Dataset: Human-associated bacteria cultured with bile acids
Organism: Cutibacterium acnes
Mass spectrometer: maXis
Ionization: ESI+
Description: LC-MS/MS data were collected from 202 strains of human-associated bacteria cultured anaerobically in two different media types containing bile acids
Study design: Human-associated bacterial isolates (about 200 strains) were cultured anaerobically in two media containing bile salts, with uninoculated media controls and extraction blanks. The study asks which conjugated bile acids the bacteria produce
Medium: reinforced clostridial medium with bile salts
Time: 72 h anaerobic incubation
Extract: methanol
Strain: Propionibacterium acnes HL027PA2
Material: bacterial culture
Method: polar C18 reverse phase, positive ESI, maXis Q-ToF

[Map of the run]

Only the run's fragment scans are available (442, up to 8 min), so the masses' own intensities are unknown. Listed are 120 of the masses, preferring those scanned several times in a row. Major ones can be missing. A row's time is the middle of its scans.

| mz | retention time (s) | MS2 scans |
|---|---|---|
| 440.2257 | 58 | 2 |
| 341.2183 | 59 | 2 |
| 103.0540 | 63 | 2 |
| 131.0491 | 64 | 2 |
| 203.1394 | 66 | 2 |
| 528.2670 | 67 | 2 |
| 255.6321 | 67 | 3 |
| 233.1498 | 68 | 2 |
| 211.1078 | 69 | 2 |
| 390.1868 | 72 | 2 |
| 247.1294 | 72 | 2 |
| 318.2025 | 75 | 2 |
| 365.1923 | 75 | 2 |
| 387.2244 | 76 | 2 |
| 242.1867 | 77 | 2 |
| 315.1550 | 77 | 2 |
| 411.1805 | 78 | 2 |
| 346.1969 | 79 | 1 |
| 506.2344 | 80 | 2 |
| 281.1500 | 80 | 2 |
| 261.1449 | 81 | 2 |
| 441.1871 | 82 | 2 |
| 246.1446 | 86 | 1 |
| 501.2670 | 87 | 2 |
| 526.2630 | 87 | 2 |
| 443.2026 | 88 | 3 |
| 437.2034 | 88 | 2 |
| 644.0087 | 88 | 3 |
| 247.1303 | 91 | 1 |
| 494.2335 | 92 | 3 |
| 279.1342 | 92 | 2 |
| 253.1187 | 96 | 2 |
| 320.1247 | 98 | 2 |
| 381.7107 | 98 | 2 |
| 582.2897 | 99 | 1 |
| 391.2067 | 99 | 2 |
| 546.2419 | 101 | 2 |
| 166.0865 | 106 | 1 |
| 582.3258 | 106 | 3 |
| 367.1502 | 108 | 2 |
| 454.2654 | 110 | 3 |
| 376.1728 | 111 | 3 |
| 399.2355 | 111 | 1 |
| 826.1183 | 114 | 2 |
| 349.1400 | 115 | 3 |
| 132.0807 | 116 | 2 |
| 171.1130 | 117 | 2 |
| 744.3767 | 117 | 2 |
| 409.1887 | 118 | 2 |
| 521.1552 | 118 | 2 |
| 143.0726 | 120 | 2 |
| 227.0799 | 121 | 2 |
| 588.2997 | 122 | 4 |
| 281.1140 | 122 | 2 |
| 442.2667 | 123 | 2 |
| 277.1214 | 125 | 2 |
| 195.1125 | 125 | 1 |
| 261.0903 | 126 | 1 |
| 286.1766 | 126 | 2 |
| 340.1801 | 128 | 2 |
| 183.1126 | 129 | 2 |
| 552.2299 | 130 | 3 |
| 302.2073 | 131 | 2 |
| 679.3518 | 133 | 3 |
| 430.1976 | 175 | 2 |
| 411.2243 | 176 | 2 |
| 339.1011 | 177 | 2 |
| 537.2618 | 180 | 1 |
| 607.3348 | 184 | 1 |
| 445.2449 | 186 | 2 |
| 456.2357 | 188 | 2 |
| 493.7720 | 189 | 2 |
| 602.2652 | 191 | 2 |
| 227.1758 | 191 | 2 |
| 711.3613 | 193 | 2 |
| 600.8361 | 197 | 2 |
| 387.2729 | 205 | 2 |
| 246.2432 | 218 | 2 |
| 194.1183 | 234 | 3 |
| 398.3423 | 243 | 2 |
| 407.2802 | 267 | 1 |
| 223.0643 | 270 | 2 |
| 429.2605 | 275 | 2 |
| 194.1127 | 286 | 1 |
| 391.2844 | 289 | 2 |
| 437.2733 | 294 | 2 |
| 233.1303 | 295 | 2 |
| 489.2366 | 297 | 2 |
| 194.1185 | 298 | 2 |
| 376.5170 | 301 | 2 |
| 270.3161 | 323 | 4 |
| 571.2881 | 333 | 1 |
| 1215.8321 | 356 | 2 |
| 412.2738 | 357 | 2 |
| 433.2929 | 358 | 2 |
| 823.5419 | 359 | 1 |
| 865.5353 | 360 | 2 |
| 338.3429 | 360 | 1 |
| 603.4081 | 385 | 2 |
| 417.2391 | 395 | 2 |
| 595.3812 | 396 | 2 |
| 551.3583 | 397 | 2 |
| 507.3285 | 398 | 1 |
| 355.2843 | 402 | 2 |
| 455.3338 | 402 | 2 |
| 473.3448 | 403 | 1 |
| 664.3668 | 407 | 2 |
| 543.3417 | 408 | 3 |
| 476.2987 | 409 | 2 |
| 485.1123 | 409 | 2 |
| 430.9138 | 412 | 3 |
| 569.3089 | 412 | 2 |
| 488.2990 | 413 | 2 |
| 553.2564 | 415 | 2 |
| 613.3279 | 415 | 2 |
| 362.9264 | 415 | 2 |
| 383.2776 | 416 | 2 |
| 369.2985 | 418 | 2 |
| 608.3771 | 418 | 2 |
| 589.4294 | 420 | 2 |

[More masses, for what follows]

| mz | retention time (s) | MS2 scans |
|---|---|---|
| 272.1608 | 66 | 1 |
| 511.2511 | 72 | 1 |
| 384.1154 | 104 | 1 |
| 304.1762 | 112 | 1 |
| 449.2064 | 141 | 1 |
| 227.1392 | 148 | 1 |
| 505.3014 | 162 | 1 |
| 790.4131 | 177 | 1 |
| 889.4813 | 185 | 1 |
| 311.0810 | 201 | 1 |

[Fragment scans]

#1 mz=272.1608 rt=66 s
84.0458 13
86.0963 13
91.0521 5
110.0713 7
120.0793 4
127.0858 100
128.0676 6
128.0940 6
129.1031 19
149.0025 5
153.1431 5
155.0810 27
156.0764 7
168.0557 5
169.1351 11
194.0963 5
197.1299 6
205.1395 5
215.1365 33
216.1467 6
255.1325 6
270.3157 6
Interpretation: [M+H]+ of C12H21N3O4; a weak lead is Gly-Pro-Val, CC(C)C(NC(=O)C1CCCN1C(=O)CN)C(=O)O or something close to it. Estimated probability 0.64.
Peak formulas, by exact mass:
- m/z 86.0963 C5H12N+
- m/z 110.0713 C5H8N3+
- m/z 127.0858 C6H11N2O+
- m/z 129.1031 C6H13N2O+
- m/z 155.0810 C7H11N2O2+
- m/z 156.0764 C6H10N3O2+
- m/z 255.1325 C12H19N2O4+ loss of NH3

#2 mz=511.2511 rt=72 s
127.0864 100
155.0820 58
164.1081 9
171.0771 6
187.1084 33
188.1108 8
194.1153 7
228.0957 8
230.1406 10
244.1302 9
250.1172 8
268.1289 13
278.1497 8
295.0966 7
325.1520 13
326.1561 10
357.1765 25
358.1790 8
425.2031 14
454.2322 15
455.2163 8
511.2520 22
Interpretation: [M+H]+ of C22H34N6O8; a weak lead is CC(NC(=O)C1CCCN1C(=O)CNC(=O)C1CC(O)CN1C(=O)C1CCCN1C(=O)CN)C(=O)O or something close to it. Estimated probability 0.69.
Peak formulas, by exact mass:
- m/z 127.0864 C6H11N2O+
- m/z 155.0820 C7H11N2O2+
- m/z 171.0771 C7H11N2O3+
- m/z 187.1084 C8H15N2O3+
- m/z 230.1406 C12H16N5+
- m/z 268.1289 C12H18N3O4+
- m/z 278.1497 C14H20N3O3+
- m/z 326.1561 C11H24N3O8+
- m/z 357.1765 C15H25N4O6+
- m/z 425.2031 C19H29N4O7+ loss of C3H6N2O
- m/z 454.2322 C20H32N5O7+ loss of C2H3NO
- m/z 455.2163 C20H31N4O8+ loss of C2H4N2
- m/z 511.2520 C22H35N6O8+ precursor

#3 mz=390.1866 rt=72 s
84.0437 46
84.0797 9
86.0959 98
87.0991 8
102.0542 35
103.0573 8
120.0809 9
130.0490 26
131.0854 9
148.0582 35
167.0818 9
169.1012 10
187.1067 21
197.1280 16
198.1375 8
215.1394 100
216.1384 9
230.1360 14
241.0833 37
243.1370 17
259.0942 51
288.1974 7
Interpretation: [M+H]+ of C16H27N3O8; a weak lead is Glu-Leu-Glu, CC(C)CC(NC(=O)C(N)CCC(=O)O)C(=O)NC(CCC(=O)O)C(=O)O or something close to it. Estimated probability 0.50. Likely class: Polypeptides.
Peak formulas, by exact mass:
- m/z 84.0437 C4H6NO+
- m/z 86.0959 C5H12N+
- m/z 102.0542 C4H8NO2+
- m/z 120.0809 C8H10N+
- m/z 130.0490 C5H8NO3+
- m/z 131.0854 C10H11+
- m/z 167.0818 C8H11N2O2+
- m/z 169.1012 C13H13+
- m/z 187.1067 C8H15N2O3+
- m/z 197.1280 C10H17N2O2+
- m/z 215.1394 C10H19N2O3+
- m/z 216.1384 C14H18NO+
- m/z 241.0833 C10H13N2O5+
- m/z 243.1370 C14H17N3O+•
- m/z 259.0942 C13H13N3O3+•

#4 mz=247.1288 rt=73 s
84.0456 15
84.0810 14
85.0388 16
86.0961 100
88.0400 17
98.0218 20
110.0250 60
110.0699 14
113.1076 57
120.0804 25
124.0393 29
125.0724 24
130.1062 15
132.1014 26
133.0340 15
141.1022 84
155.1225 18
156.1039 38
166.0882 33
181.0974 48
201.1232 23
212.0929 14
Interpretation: [M+H]+ of C10H18N2O5; a weak lead is aspartylleucine, CC(C)CC(NC(=O)C(N)CC(=O)O)C(=O)O or something close to it. Estimated probability 0.57.
Peak formulas, by exact mass:
- m/z 84.0810 C5H10N+
- m/z 85.0388 C3H5N2O+
- m/z 86.0961 C5H12N+
- m/z 88.0400 C3H6NO2+
- m/z 113.1076 C6H13N2+
- m/z 120.0804 C8H10N+
- m/z 124.0393 C6H6NO2+
- m/z 132.1014 C6H14NO2+
- m/z 141.1022 C7H13N2O+
- m/z 181.0974 C9H13N2O2+
- m/z 201.1232 C9H17N2O3+ loss of CH2O2
- m/z 212.0929 C10H14NO4+ loss of H2O + NH3

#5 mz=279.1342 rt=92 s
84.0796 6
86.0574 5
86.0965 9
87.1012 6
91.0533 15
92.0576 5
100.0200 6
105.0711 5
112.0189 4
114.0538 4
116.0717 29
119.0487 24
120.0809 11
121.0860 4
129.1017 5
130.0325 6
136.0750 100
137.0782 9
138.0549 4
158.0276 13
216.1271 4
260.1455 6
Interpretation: tyrosyl-proline, NC(Cc1ccc(O)cc1)C(=O)N1CCCC1C(=O)O or a close isomer (C14H18N2O4, [M+H]+). Estimated probability 0.92. Likely class: Carboxylic acids and derivatives.
Peak formulas, by exact mass:
- m/z 86.0965 C5H12N+
- m/z 91.0533 C7H7+
- m/z 119.0487 C8H7O+
- m/z 120.0809 C8H10N+
- m/z 129.1017 C6H13N2O+
- m/z 136.0750 C8H10NO+

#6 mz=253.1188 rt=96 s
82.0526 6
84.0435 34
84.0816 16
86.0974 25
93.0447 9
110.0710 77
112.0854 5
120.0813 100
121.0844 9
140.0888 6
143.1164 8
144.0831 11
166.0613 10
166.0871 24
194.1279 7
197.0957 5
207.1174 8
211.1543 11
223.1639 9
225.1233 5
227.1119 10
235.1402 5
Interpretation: Likely Ser-phe, NC(CO)C(=O)NC(Cc1ccccc1)C(=O)O or a close isomer (C12H16N2O4, [M+H]+). Estimated probability 0.70.
Ranked candidates for C12H16N2O4 [M+H]+:
- 0.27 Ser-phe, NC(CO)C(=O)NC(Cc1ccccc1)C(=O)O
- 0.05 H-Phe-Ser-OH, NC(Cc1ccccc1)C(=O)NC(CO)C(=O)O
- 0.68 not listed
Peak formulas, by exact mass:
- m/z 84.0435 C4H6NO+
- m/z 84.0816 C5H10N+
- m/z 86.0974 C5H12N+
- m/z 93.0447 C5H5N2+
- m/z 120.0813 C8H10N+
- m/z 166.0871 C9H12NO2+ loss of C3H5NO2
- m/z 225.1233 C11H17N2O3+ loss of CO

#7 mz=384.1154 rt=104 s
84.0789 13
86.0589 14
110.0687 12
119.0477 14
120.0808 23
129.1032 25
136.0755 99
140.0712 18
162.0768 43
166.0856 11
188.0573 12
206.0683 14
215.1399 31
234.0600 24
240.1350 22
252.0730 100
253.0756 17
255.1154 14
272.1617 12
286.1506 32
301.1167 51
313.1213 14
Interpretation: [M+H]+ of C14H17N5O8; best candidate, uncertain: S-N6-succinyladenosine, O=C(O)CC(Nc1ncnc2c1ncn2C1OC(CO)C(O)C1O)C(=O)O. Estimated probability 0.66.
Ranked candidates for C14H17N5O8 [M+H]+:
- 0.66 S-N6-succinyladenosine, O=C(O)CC(Nc1ncnc2c1ncn2C1OC(CO)C(O)C1O)C(=O)O
- 0.34 not listed
Peak formulas, by exact mass:
- m/z 119.0477 C6H5N3+•
- m/z 120.0808 C8H10N+
- m/z 129.1032 C6H13N2O+
- m/z 136.0755 C8H10NO+
- m/z 140.0712 C7H10NO2+
- m/z 166.0856 C9H12NO2+
- m/z 188.0573 C8H6N5O+
- m/z 234.0600 C8H12NO7+
- m/z 240.1350 C11H18N3O3+
- m/z 252.0730 C9H10N5O4+

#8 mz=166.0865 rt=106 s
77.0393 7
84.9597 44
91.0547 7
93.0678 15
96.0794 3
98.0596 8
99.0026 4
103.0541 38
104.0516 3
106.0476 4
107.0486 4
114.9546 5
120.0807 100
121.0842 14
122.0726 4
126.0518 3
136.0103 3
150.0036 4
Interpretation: [M+H]+ of C9H11NO2; best candidate, uncertain: Phenylalanine, NC(Cc1ccccc1)C(=O)O. Estimated probability 0.58.
Ranked candidates for C9H11NO2 [M+H]+:
- 0.58 Phenylalanine, NC(Cc1ccccc1)C(=O)O
- 0.42 not listed
Peak formulas, by exact mass:
- m/z 77.0393 C6H5+ loss of C3H7NO2
- m/z 91.0547 C7H7+ loss of C2H5NO2
- m/z 98.0596 C5H8NO+ loss of C4H4O
- m/z 103.0541 C8H7+ loss of CH5NO2
- m/z 107.0486 C7H7O+ loss of C2H5NO
- m/z 120.0807 C8H10N+ loss of CH2O2

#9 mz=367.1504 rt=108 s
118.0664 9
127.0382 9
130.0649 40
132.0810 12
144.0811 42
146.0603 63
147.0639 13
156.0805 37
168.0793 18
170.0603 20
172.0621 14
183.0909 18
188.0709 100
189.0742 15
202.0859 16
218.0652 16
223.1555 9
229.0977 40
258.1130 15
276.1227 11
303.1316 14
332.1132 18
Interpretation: C17H22N2O7, [M+H]+: 1-beta-D-Glucopyranosyl-L-tryptophan or an isomer (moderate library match). NC(Cc1cn(C2OC(CO)C(O)C(O)C2O)c2ccccc12)C(=O)O.
Peak formulas, by exact mass:
- m/z 130.0649 C9H8N+
- m/z 132.0810 C9H10N+
- m/z 144.0811 C10H10N+
- m/z 146.0603 C9H8NO+
- m/z 156.0805 C11H10N+
- m/z 170.0603 C11H8NO+
- m/z 172.0621 C10H8N2O+•
- m/z 183.0909 C12H11N2+
- m/z 188.0709 C11H10NO2+
- m/z 202.0859 C12H12NO2+
- m/z 218.0652 C8H12NO6+
- m/z 229.0977 C13H13N2O2+
- m/z 258.1130 C15H16NO3+
- m/z 276.1227 C15H18NO4+ loss of C2H5NO3
- m/z 303.1316 C13H21NO7+•
- m/z 332.1132 C17H18NO6+ loss of H2O + NH3

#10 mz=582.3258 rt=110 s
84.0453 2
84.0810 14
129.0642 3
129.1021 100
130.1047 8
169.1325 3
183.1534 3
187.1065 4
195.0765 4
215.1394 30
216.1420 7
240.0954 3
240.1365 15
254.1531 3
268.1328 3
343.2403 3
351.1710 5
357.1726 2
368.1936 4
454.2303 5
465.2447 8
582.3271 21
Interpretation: Ion C26H44N7O8+, likely [M+H]+ of C26H43N7O8; structure open. Estimated probability 0.96.
Peak formulas, by exact mass:
- m/z 84.0810 C5H10N+
- m/z 129.1021 C6H13N2O+
- m/z 195.0765 C9H11N2O3+
- m/z 215.1394 C10H19N2O3+
- m/z 368.1936 C16H26N5O5+
- m/z 454.2303 C20H32N5O7+
- m/z 465.2447 C21H33N6O6+
- m/z 582.3271 C26H44N7O8+ precursor

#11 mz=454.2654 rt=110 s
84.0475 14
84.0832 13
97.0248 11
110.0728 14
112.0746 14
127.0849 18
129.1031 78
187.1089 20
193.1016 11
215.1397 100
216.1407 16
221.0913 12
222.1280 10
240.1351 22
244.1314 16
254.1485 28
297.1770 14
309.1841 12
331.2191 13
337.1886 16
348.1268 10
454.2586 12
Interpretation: Ion C21H36N5O6+, likely [M+H]+ of C21H35N5O6; structure open. A better scan would help confirm this. Estimated probability 0.90.
Ranked candidates for C21H35N5O6 [M+H]+:
- 0.18 CC(C)C(NC(=O)C1CCCN1C(=O)C(CCCCN)NC(=O)C1CCC(=O)N1)C(=O)O (in silico)
- 0.82 not listed
Peak formulas, by exact mass:
- m/z 129.1031 C6H13N2O+
- m/z 193.1016 C15H13+
- m/z 215.1397 C10H19N2O3+
- m/z 221.0913 C11H13N2O3+
- m/z 222.1280 C16H16N+
- m/z 240.1351 C11H18N3O3+
- m/z 254.1485 C12H20N3O3+
- m/z 297.1770 C10H25N4O6+
- m/z 309.1841 C19H23N3O+•

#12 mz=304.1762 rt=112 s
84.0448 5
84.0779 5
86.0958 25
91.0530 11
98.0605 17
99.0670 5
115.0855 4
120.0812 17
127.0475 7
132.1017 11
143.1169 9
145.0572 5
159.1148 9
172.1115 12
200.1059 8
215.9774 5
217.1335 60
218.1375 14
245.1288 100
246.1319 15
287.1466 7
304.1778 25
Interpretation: Likely N=C(N)NCCCC1NC(=O)C(Cc2ccccc2)NC1=O or a close isomer (C15H21N5O2, [M+H]+). Estimated probability 0.75.
Peak formulas, by exact mass:
- m/z 84.0448 C4H6NO+
- m/z 86.0958 C5H12N+
- m/z 98.0605 C5H8NO+
- m/z 120.0812 C8H10N+
- m/z 132.1017 C6H14NO2+
- m/z 172.1115 C12H14N+
- m/z 217.1335 C13H17N2O+ loss of C2H5N3O
- m/z 245.1288 C14H17N2O2+ loss of CH5N3
- m/z 304.1778 C15H22N5O2+ precursor

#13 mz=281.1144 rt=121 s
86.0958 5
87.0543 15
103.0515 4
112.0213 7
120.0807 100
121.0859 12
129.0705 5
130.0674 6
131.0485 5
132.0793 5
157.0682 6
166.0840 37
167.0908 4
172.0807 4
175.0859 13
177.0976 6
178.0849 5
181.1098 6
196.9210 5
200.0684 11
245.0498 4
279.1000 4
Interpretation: Asp-Phe, NC(CC(=O)O)C(=O)NC(Cc1ccccc1)C(=O)O or a close isomer (C13H16N2O5, [M+H]+). Estimated probability 0.91.
Peak formulas, by exact mass:
- m/z 86.0958 C5H12N+
- m/z 87.0543 C3H7N2O+
- m/z 120.0807 C8H10N+
- m/z 129.0705 C10H9+
- m/z 131.0485 C9H7O+
- m/z 175.0859 C10H11N2O+
- m/z 200.0684 C9H12O5+•

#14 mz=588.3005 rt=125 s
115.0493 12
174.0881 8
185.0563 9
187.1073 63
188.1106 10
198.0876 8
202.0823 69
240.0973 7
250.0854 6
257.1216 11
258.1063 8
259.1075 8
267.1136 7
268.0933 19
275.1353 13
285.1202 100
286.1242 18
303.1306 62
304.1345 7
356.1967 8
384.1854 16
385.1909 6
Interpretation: Ion C24H42N7O10+, likely [M+H]+ of C24H41N7O10; structure open. Estimated probability 0.95.
Peak formulas, by exact mass:
- m/z 115.0493 C4H7N2O2+
- m/z 174.0881 C6H12N3O3+
- m/z 187.1073 C8H15N2O3+
- m/z 198.0876 C8H12N3O3+
- m/z 240.0973 C10H14N3O4+
- m/z 250.0854 C16H12NO2+
- m/z 259.1075 C14H15N2O3+
- m/z 267.1136 C16H15N2O2+
- m/z 275.1353 C10H19N4O5+
- m/z 285.1202 C11H17N4O5+
- m/z 303.1306 C11H19N4O6+

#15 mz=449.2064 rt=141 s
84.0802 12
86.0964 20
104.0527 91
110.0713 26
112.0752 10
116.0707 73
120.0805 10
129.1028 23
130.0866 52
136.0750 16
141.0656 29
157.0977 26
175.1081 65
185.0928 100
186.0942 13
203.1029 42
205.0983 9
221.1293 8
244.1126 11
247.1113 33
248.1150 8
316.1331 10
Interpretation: [M+H]+ of C18H32N4O7S; a weak lead is CSCCC(NC(=O)C(NC(=O)C(N)C(C)O)C(C)O)C(=O)N1CCCC1C(=O)O or something close to it. Estimated probability 0.56.
Peak formulas, by exact mass:
- m/z 84.0802 C5H10N+
- m/z 86.0964 C5H12N+
- m/z 104.0527 C4H10NS+
- m/z 110.0713 C5H8N3+
- m/z 112.0752 C6H10NO+
- m/z 116.0707 C5H10NO2+
- m/z 120.0805 C8H10N+
- m/z 129.1028 C6H13N2O+
- m/z 130.0866 C6H12NO2+
- m/z 136.0750 C8H10NO+
- m/z 141.0656 C6H9N2O2+
- m/z 157.0977 C7H13N2O2+
- m/z 175.1081 C7H15N2O3+
- m/z 185.0928 C8H13N2O3+
- m/z 203.1029 C8H15N2O4+
- m/z 205.0983 C11H13N2O2+
- m/z 221.1293 C12H17N2O2+
- m/z 247.1113 C10H19N2O3S+
- m/z 316.1331 C13H22N3O4S+

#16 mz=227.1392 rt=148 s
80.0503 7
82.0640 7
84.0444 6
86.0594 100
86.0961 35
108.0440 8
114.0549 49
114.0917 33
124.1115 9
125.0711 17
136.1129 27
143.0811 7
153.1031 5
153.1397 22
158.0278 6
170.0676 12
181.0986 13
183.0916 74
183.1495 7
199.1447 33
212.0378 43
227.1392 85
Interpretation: Likely cyclo(L-Leu-L-4-Hyp), CC(C)CC1NC(=O)C2CC(O)CN2C1=O or a close isomer (C11H18N2O3, [M+H]+). Estimated probability 0.82.
Ranked candidates for C11H18N2O3 [M+H]+:
- 0.26 cyclo(L-Leu-L-4-Hyp), CC(C)CC1NC(=O)C2CC(O)CN2C1=O
- 0.13 CC(C)CC1NC(=O)C2C(O)CCN2C1=O
- 0.05 CCC(C)C1NC(=O)C2CC(O)CN2C1=O
- 0.56 not listed
Peak formulas, by exact mass:
- m/z 80.0503 C5H6N+
- m/z 84.0444 C4H6NO+
- m/z 86.0594 C4H8NO+
- m/z 86.0961 C5H12N+
- m/z 108.0440 C6H6NO+
- m/z 114.0549 C5H8NO2+
- m/z 114.0917 C6H12NO+
- m/z 124.1115 C8H14N+
- m/z 125.0711 C6H9N2O+
- m/z 136.1129 C9H14N+ loss of C2H5NO3
- m/z 143.0811 C6H11N2O2+ loss of C5H8O
- m/z 153.1031 C8H13N2O+ loss of C3H6O2
- m/z 170.0676 C7H10N2O3+•
- m/z 183.1495 C10H19N2O+ loss of CO2
- m/z 199.1447 C10H19N2O2+ loss of CO
- m/z 227.1392 C11H19N2O3+ precursor

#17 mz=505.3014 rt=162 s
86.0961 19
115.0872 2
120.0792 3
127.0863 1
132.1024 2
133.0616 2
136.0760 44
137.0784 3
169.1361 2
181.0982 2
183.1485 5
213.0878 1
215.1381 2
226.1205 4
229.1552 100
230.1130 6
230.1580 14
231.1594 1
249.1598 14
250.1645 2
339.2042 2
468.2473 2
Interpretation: [M+H]+ of C26H40N4O6; a weak lead is CCC(C)C(NC(=O)C1CCCN1C(=O)C(NC(=O)C(N)Cc1ccc(O)cc1)C(C)CC)C(=O)O or something close to it. Estimated probability 0.53.
Ranked candidates for C26H40N4O6 [M+H]+:
- 0.38 CCC(C)C(NC(=O)C1CCCN1C(=O)C(NC(=O)C(N)Cc1ccc(O)cc1)C(C)CC)C(=O)O
- 0.03 CCC(C)C(NC(=O)C1CCCN1C(=O)C(CC(C)C)NC(=O)C(N)Cc1ccc(O)cc1)C(=O)O (in silico)
- 0.03 CCC(C)C(NC(=O)C(N)Cc1ccc(O)cc1)C(=O)N1CCCC1C(=O)NC(CC(C)C)C(=O)O (in silico)
- 0.56 not listed
Peak formulas, by exact mass:
- m/z 86.0961 C5H12N+
- m/z 136.0760 C8H10NO+
- m/z 183.1485 C10H19N2O+
- m/z 229.1552 C11H21N2O3+
- m/z 230.1130 C9H16N3O4+
- m/z 249.1598 C14H21N2O2+

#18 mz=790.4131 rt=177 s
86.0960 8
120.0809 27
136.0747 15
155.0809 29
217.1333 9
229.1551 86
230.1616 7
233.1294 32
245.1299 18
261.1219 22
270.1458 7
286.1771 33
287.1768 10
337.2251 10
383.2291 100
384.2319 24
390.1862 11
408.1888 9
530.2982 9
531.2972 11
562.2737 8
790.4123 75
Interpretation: Likely CCC(C)C(NC(=O)C1CCCN1C(=O)CNC(=O)C1CCCN1C(=O)C(Cc1ccccc1)NC(=O)C1CCCN1C(=O)C(N)Cc1ccc(O)cc1)C(=O)O or a close isomer (C41H55N7O9, [M+H]+). Estimated probability 0.72.
Peak formulas, by exact mass:
- m/z 86.0960 C5H12N+
- m/z 120.0809 C8H10N+
- m/z 155.0809 C7H11N2O2+
- m/z 217.1333 C13H17N2O+
- m/z 229.1551 C11H21N2O3+
- m/z 230.1616 C9H20N5O2+
- m/z 233.1294 C13H17N2O2+
- m/z 245.1299 C14H17N2O2+
- m/z 287.1768 C17H23N2O2+
- m/z 408.1888 C18H26N5O6+
- m/z 790.4123 C41H56N7O9+ precursor

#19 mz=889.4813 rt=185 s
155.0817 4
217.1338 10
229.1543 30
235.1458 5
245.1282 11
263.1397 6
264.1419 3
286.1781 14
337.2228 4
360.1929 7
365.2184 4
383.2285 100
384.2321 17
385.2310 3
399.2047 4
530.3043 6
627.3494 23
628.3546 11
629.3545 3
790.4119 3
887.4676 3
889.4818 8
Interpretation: [M+H]+ of C46H64N8O10; a weak lead is CCC(C)C(NC(=O)C1CCCN1C(=O)CNC(=O)C1CCCN1C(=O)C(Cc1ccccc1)NC(=O)C1CCCN1C(=O)C(Cc1ccc(O)cc1)NC(=O)C(N)C(C)C)C(=O)O or something close to it. Estimated probability 0.51. Likely class: Carboxylic acids and derivatives.
Ranked candidates for C46H64N8O10 [M+H]+:
- 0.38 CCC(C)C(NC(=O)C1CCCN1C(=O)CNC(=O)C1CCCN1C(=O)C(Cc1ccccc1)NC(=O)C1CCCN1C(=O)C(Cc1ccc(O)cc1)NC(=O)C(N)C(C)C)C(=O)O
- 0.62 not listed
Peak formulas, by exact mass:
- m/z 217.1338 C13H17N2O+
- m/z 229.1543 C11H21N2O3+
- m/z 245.1282 C14H17N2O2+
- m/z 263.1397 C14H19N2O3+
- m/z 286.1781 C14H20N7+
- m/z 889.4818 C46H65N8O10+ precursor

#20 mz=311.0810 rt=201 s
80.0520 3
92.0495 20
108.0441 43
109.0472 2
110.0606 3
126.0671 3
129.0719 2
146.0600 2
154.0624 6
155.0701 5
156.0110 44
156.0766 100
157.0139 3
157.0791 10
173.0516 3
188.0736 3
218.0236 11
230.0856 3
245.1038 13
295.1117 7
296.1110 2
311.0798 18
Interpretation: Formula C12H14N4O4S, ion [M+H]+. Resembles Sulfadimethoxine (COc1cc(NS(=O)(=O)c2ccc(N)cc2)nc(OC)n1) but not peak for peak; possibly an isomer. Could also be Sulfadoxine (COc1ncnc(NS(=O)(=O)c2ccc(N)cc2)c1OC).
Peak formulas, by exact mass:
- m/z 92.0495 C6H6N+
- m/z 108.0441 C6H6NO+
- m/z 110.0606 C6H8NO+
- m/z 155.0701 C8H11O3+
- m/z 156.0110 C6H6NO2S+
- m/z 156.0766 C6H10N3O2+
- m/z 218.0236 C6H8N3O4S+ loss of C6H7N
- m/z 245.1038 C12H13N4O2+ loss of H2O2S
- m/z 311.0798 C12H15N4O4S+ precursor

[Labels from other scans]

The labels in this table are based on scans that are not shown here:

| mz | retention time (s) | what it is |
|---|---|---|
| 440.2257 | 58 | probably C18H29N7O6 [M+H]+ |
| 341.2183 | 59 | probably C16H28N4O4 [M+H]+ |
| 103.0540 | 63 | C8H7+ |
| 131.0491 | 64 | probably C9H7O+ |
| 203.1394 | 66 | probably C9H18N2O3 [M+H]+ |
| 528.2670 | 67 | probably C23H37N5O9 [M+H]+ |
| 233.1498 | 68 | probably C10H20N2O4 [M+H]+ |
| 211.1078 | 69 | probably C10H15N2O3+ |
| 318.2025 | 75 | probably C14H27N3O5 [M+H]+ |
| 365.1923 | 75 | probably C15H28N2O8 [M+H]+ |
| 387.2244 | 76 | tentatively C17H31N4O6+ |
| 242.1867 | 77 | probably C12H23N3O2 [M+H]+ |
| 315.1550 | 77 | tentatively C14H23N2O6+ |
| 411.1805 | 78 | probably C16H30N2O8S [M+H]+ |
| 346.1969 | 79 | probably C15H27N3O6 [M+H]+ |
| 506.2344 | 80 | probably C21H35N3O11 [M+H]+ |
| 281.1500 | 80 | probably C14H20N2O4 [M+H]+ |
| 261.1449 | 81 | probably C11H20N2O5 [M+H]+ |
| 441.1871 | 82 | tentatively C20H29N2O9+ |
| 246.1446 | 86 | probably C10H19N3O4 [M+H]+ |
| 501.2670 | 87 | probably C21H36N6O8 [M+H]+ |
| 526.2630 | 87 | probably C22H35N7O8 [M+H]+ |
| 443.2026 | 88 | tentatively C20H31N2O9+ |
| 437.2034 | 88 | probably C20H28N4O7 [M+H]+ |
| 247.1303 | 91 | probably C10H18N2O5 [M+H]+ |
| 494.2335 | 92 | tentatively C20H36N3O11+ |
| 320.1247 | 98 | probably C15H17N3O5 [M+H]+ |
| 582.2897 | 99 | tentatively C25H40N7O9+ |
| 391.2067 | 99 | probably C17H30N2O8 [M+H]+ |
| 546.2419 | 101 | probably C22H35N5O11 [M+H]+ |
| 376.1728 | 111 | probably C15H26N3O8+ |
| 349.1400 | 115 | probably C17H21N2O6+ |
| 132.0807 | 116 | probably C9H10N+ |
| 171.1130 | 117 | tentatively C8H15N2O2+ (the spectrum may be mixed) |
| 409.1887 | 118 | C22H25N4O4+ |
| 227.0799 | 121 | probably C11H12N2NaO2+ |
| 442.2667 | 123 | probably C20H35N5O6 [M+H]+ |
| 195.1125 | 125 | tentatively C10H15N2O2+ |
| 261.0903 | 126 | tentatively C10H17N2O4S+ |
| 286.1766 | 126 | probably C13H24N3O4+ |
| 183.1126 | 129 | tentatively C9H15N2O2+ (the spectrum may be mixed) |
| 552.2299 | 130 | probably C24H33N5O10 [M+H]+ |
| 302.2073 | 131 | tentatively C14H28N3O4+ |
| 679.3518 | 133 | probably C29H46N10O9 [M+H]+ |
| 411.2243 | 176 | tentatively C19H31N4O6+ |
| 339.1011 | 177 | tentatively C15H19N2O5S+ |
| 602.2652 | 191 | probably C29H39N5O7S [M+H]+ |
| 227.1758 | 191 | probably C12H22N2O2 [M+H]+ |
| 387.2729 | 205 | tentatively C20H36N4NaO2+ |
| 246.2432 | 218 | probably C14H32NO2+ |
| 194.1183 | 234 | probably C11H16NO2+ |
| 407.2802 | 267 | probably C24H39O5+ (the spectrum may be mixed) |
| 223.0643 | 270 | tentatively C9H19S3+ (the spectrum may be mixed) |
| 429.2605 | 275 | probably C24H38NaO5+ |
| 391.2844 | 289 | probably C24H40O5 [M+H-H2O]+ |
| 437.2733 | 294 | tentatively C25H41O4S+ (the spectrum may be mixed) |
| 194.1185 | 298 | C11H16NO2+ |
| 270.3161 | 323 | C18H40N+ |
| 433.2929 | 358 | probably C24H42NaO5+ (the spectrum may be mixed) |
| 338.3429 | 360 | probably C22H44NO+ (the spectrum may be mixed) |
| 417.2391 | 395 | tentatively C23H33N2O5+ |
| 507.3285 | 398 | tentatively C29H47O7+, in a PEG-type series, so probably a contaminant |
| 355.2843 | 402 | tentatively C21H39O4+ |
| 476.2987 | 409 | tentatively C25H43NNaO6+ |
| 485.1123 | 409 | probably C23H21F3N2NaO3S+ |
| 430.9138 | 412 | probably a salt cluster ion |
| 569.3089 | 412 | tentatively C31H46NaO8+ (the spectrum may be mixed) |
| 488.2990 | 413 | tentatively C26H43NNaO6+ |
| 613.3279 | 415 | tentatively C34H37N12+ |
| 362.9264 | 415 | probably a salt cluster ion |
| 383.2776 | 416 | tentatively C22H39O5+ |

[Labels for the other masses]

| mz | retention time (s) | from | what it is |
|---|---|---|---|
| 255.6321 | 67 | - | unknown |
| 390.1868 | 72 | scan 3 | tentatively Glu-Leu-Glu or an isomer, C16H27N3O8 [M+H]+ |
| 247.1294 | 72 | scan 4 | tentatively aspartylleucine or an isomer, C10H18N2O5 [M+H]+ |
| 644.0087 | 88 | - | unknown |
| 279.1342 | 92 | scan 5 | tyrosyl-proline or an isomer, C14H18N2O4 [M+H]+ |
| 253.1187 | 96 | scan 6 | likely Ser-phe or an isomer, C12H16N2O4 [M+H]+ |
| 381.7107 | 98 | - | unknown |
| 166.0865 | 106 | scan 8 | tentatively Phenylalanine, C9H11NO2 [M+H]+ |
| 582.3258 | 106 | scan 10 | probably C26H43N7O8 [M+H]+ |
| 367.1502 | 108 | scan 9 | tentatively 1-beta-D-Glucopyranosyl-L-tryptophan or an isomer, C17H22N2O7 [M+H]+ |
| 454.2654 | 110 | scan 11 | probably C21H35N5O6 [M+H]+ |
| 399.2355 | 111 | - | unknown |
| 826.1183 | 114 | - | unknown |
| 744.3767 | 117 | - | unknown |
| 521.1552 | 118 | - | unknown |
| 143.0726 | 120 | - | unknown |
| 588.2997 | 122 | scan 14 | probably C24H41N7O10 [M+H]+ |
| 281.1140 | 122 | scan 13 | Asp-Phe or an isomer, C13H16N2O5 [M+H]+ |
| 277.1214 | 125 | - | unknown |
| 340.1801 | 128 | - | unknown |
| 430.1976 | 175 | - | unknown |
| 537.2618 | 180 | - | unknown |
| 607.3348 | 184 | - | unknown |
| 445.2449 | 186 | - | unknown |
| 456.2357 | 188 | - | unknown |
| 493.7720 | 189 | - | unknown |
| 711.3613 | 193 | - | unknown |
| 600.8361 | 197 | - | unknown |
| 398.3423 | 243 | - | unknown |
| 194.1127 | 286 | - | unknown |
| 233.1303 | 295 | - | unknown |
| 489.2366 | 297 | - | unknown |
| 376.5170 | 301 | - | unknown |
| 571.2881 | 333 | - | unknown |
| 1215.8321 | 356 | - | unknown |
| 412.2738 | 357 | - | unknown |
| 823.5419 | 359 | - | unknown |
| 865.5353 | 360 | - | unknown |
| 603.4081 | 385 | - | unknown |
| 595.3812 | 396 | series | probably a PEG-type polymer or detergent, in a series with steps of C2H4O |
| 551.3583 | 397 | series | probably a PEG-type polymer or detergent, in a series with steps of C2H4O |
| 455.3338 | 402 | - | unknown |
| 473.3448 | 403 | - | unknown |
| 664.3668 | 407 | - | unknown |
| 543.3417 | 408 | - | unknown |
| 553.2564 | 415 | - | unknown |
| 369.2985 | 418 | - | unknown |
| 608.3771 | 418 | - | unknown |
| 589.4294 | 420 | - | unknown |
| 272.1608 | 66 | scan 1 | tentatively Gly-Pro-Val or an isomer, C12H21N3O4 [M+H]+ |
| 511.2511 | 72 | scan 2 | tentatively CC(NC(=O)C1CCCN1C(=O)CNC(=O)C1CC(O)CN1C(=O)C1CCCN1C(=O)CN)C(=O)O or an isomer, C22H34N6O8 [M+H]+ |
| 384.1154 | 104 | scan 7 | tentatively S-N6-succinyladenosine, C14H17N5O8 [M+H]+ |
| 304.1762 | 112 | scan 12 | likely N=C(N)NCCCC1NC(=O)C(Cc2ccccc2)NC1=O or an isomer, C15H21N5O2 [M+H]+ |
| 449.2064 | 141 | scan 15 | tentatively CSCCC(NC(=O)C(NC(=O)C(N)C(C)O)C(C)O)C(=O)N1CCCC1C(=O)O or an isomer, C18H32N4O7S [M+H]+ |
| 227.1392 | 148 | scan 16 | likely cyclo(L-Leu-L-4-Hyp) or an isomer, C11H18N2O3 [M+H]+ |
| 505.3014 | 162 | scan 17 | tentatively CCC(C)C(NC(=O)C1CCCN1C(=O)C(NC(=O)C(N)Cc1ccc(O)cc1)C(C)CC)C(=O)O or an isomer, C26H40N4O6 [M+H]+ |
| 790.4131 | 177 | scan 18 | likely CCC(C)C(NC(=O)C1CCCN1C(=O)CNC(=O)C1CCCN1C(=O)C(Cc1ccccc1)NC(=O)C1CCCN1C(=O)C(N)Cc1ccc(O)cc1)C(=O)O or an isomer, C41H55N7O9 [M+H]+ |
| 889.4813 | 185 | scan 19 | tentatively CCC(C)C(NC(=O)C1CCCN1C(=O)CNC(=O)C1CCCN1C(=O)C(Cc1ccccc1)NC(=O)C1CCCN1C(=O)C(Cc1ccc(O)cc1)NC(=O)C(N)C(C)C)C(=O)O or an isomer, C46H64N8O10 [M+H]+ |
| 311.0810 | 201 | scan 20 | tentatively Sulfadimethoxine or an isomer, C12H14N4O4S [M+H]+, often an added standard |

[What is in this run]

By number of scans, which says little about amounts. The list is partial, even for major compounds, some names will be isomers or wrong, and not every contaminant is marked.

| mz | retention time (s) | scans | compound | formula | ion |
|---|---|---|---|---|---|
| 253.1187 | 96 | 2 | likely Ser-phe or an isomer | C12H16N2O4 | [M+H]+ |
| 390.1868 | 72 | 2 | tentatively Glu-Leu-Glu or an isomer | C16H27N3O8 | [M+H]+ |
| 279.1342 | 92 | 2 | tyrosyl-proline or an isomer | C14H18N2O4 | [M+H]+ |
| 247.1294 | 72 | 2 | tentatively aspartylleucine or an isomer | C10H18N2O5 | [M+H]+ |
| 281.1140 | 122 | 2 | Asp-Phe or an isomer | C13H16N2O5 | [M+H]+ |
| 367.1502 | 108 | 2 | tentatively 1-beta-D-Glucopyranosyl-L-tryptophan or an isomer | C17H22N2O7 | [M+H]+ |
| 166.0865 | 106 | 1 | tentatively Phenylalanine | C9H11NO2 | [M+H]+ |
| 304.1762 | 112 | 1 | likely N=C(N)NCCCC1NC(=O)C(Cc2ccccc2)NC1=O or an isomer | C15H21N5O2 | [M+H]+ |
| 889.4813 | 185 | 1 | tentatively CCC(C)C(NC(=O)C1CCCN1C(=O)CNC(=O)C1CCCN1C(=O)C(Cc1ccccc1)NC(=O)C1CCCN1C(=O)C(Cc1ccc(O)cc1)NC(=O)C(N)C(C)C)C(=O)O or an isomer | C46H64N8O10 | [M+H]+ |
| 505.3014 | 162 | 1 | tentatively CCC(C)C(NC(=O)C1CCCN1C(=O)C(NC(=O)C(N)Cc1ccc(O)cc1)C(C)CC)C(=O)O or an isomer | C26H40N4O6 | [M+H]+ |
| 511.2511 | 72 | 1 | tentatively CC(NC(=O)C1CCCN1C(=O)CNC(=O)C1CC(O)CN1C(=O)C1CCCN1C(=O)CN)C(=O)O or an isomer | C22H34N6O8 | [M+H]+ |
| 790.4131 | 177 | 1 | likely CCC(C)C(NC(=O)C1CCCN1C(=O)CNC(=O)C1CCCN1C(=O)C(Cc1ccccc1)NC(=O)C1CCCN1C(=O)C(N)Cc1ccc(O)cc1)C(=O)O or an isomer | C41H55N7O9 | [M+H]+ |
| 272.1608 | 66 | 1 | tentatively Gly-Pro-Val or an isomer | C12H21N3O4 | [M+H]+ |
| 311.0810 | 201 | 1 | tentatively Sulfadimethoxine or an isomer, often an added standard | C12H14N4O4S | [M+H]+ |
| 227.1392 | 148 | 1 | likely cyclo(L-Leu-L-4-Hyp) or an isomer | C11H18N2O3 | [M+H]+ |
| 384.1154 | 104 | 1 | tentatively S-N6-succinyladenosine | C14H17N5O8 | [M+H]+ |
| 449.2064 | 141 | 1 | tentatively CSCCC(NC(=O)C(NC(=O)C(N)C(C)O)C(C)O)C(=O)N1CCCC1C(=O)O or an isomer | C18H32N4O7S | [M+H]+ |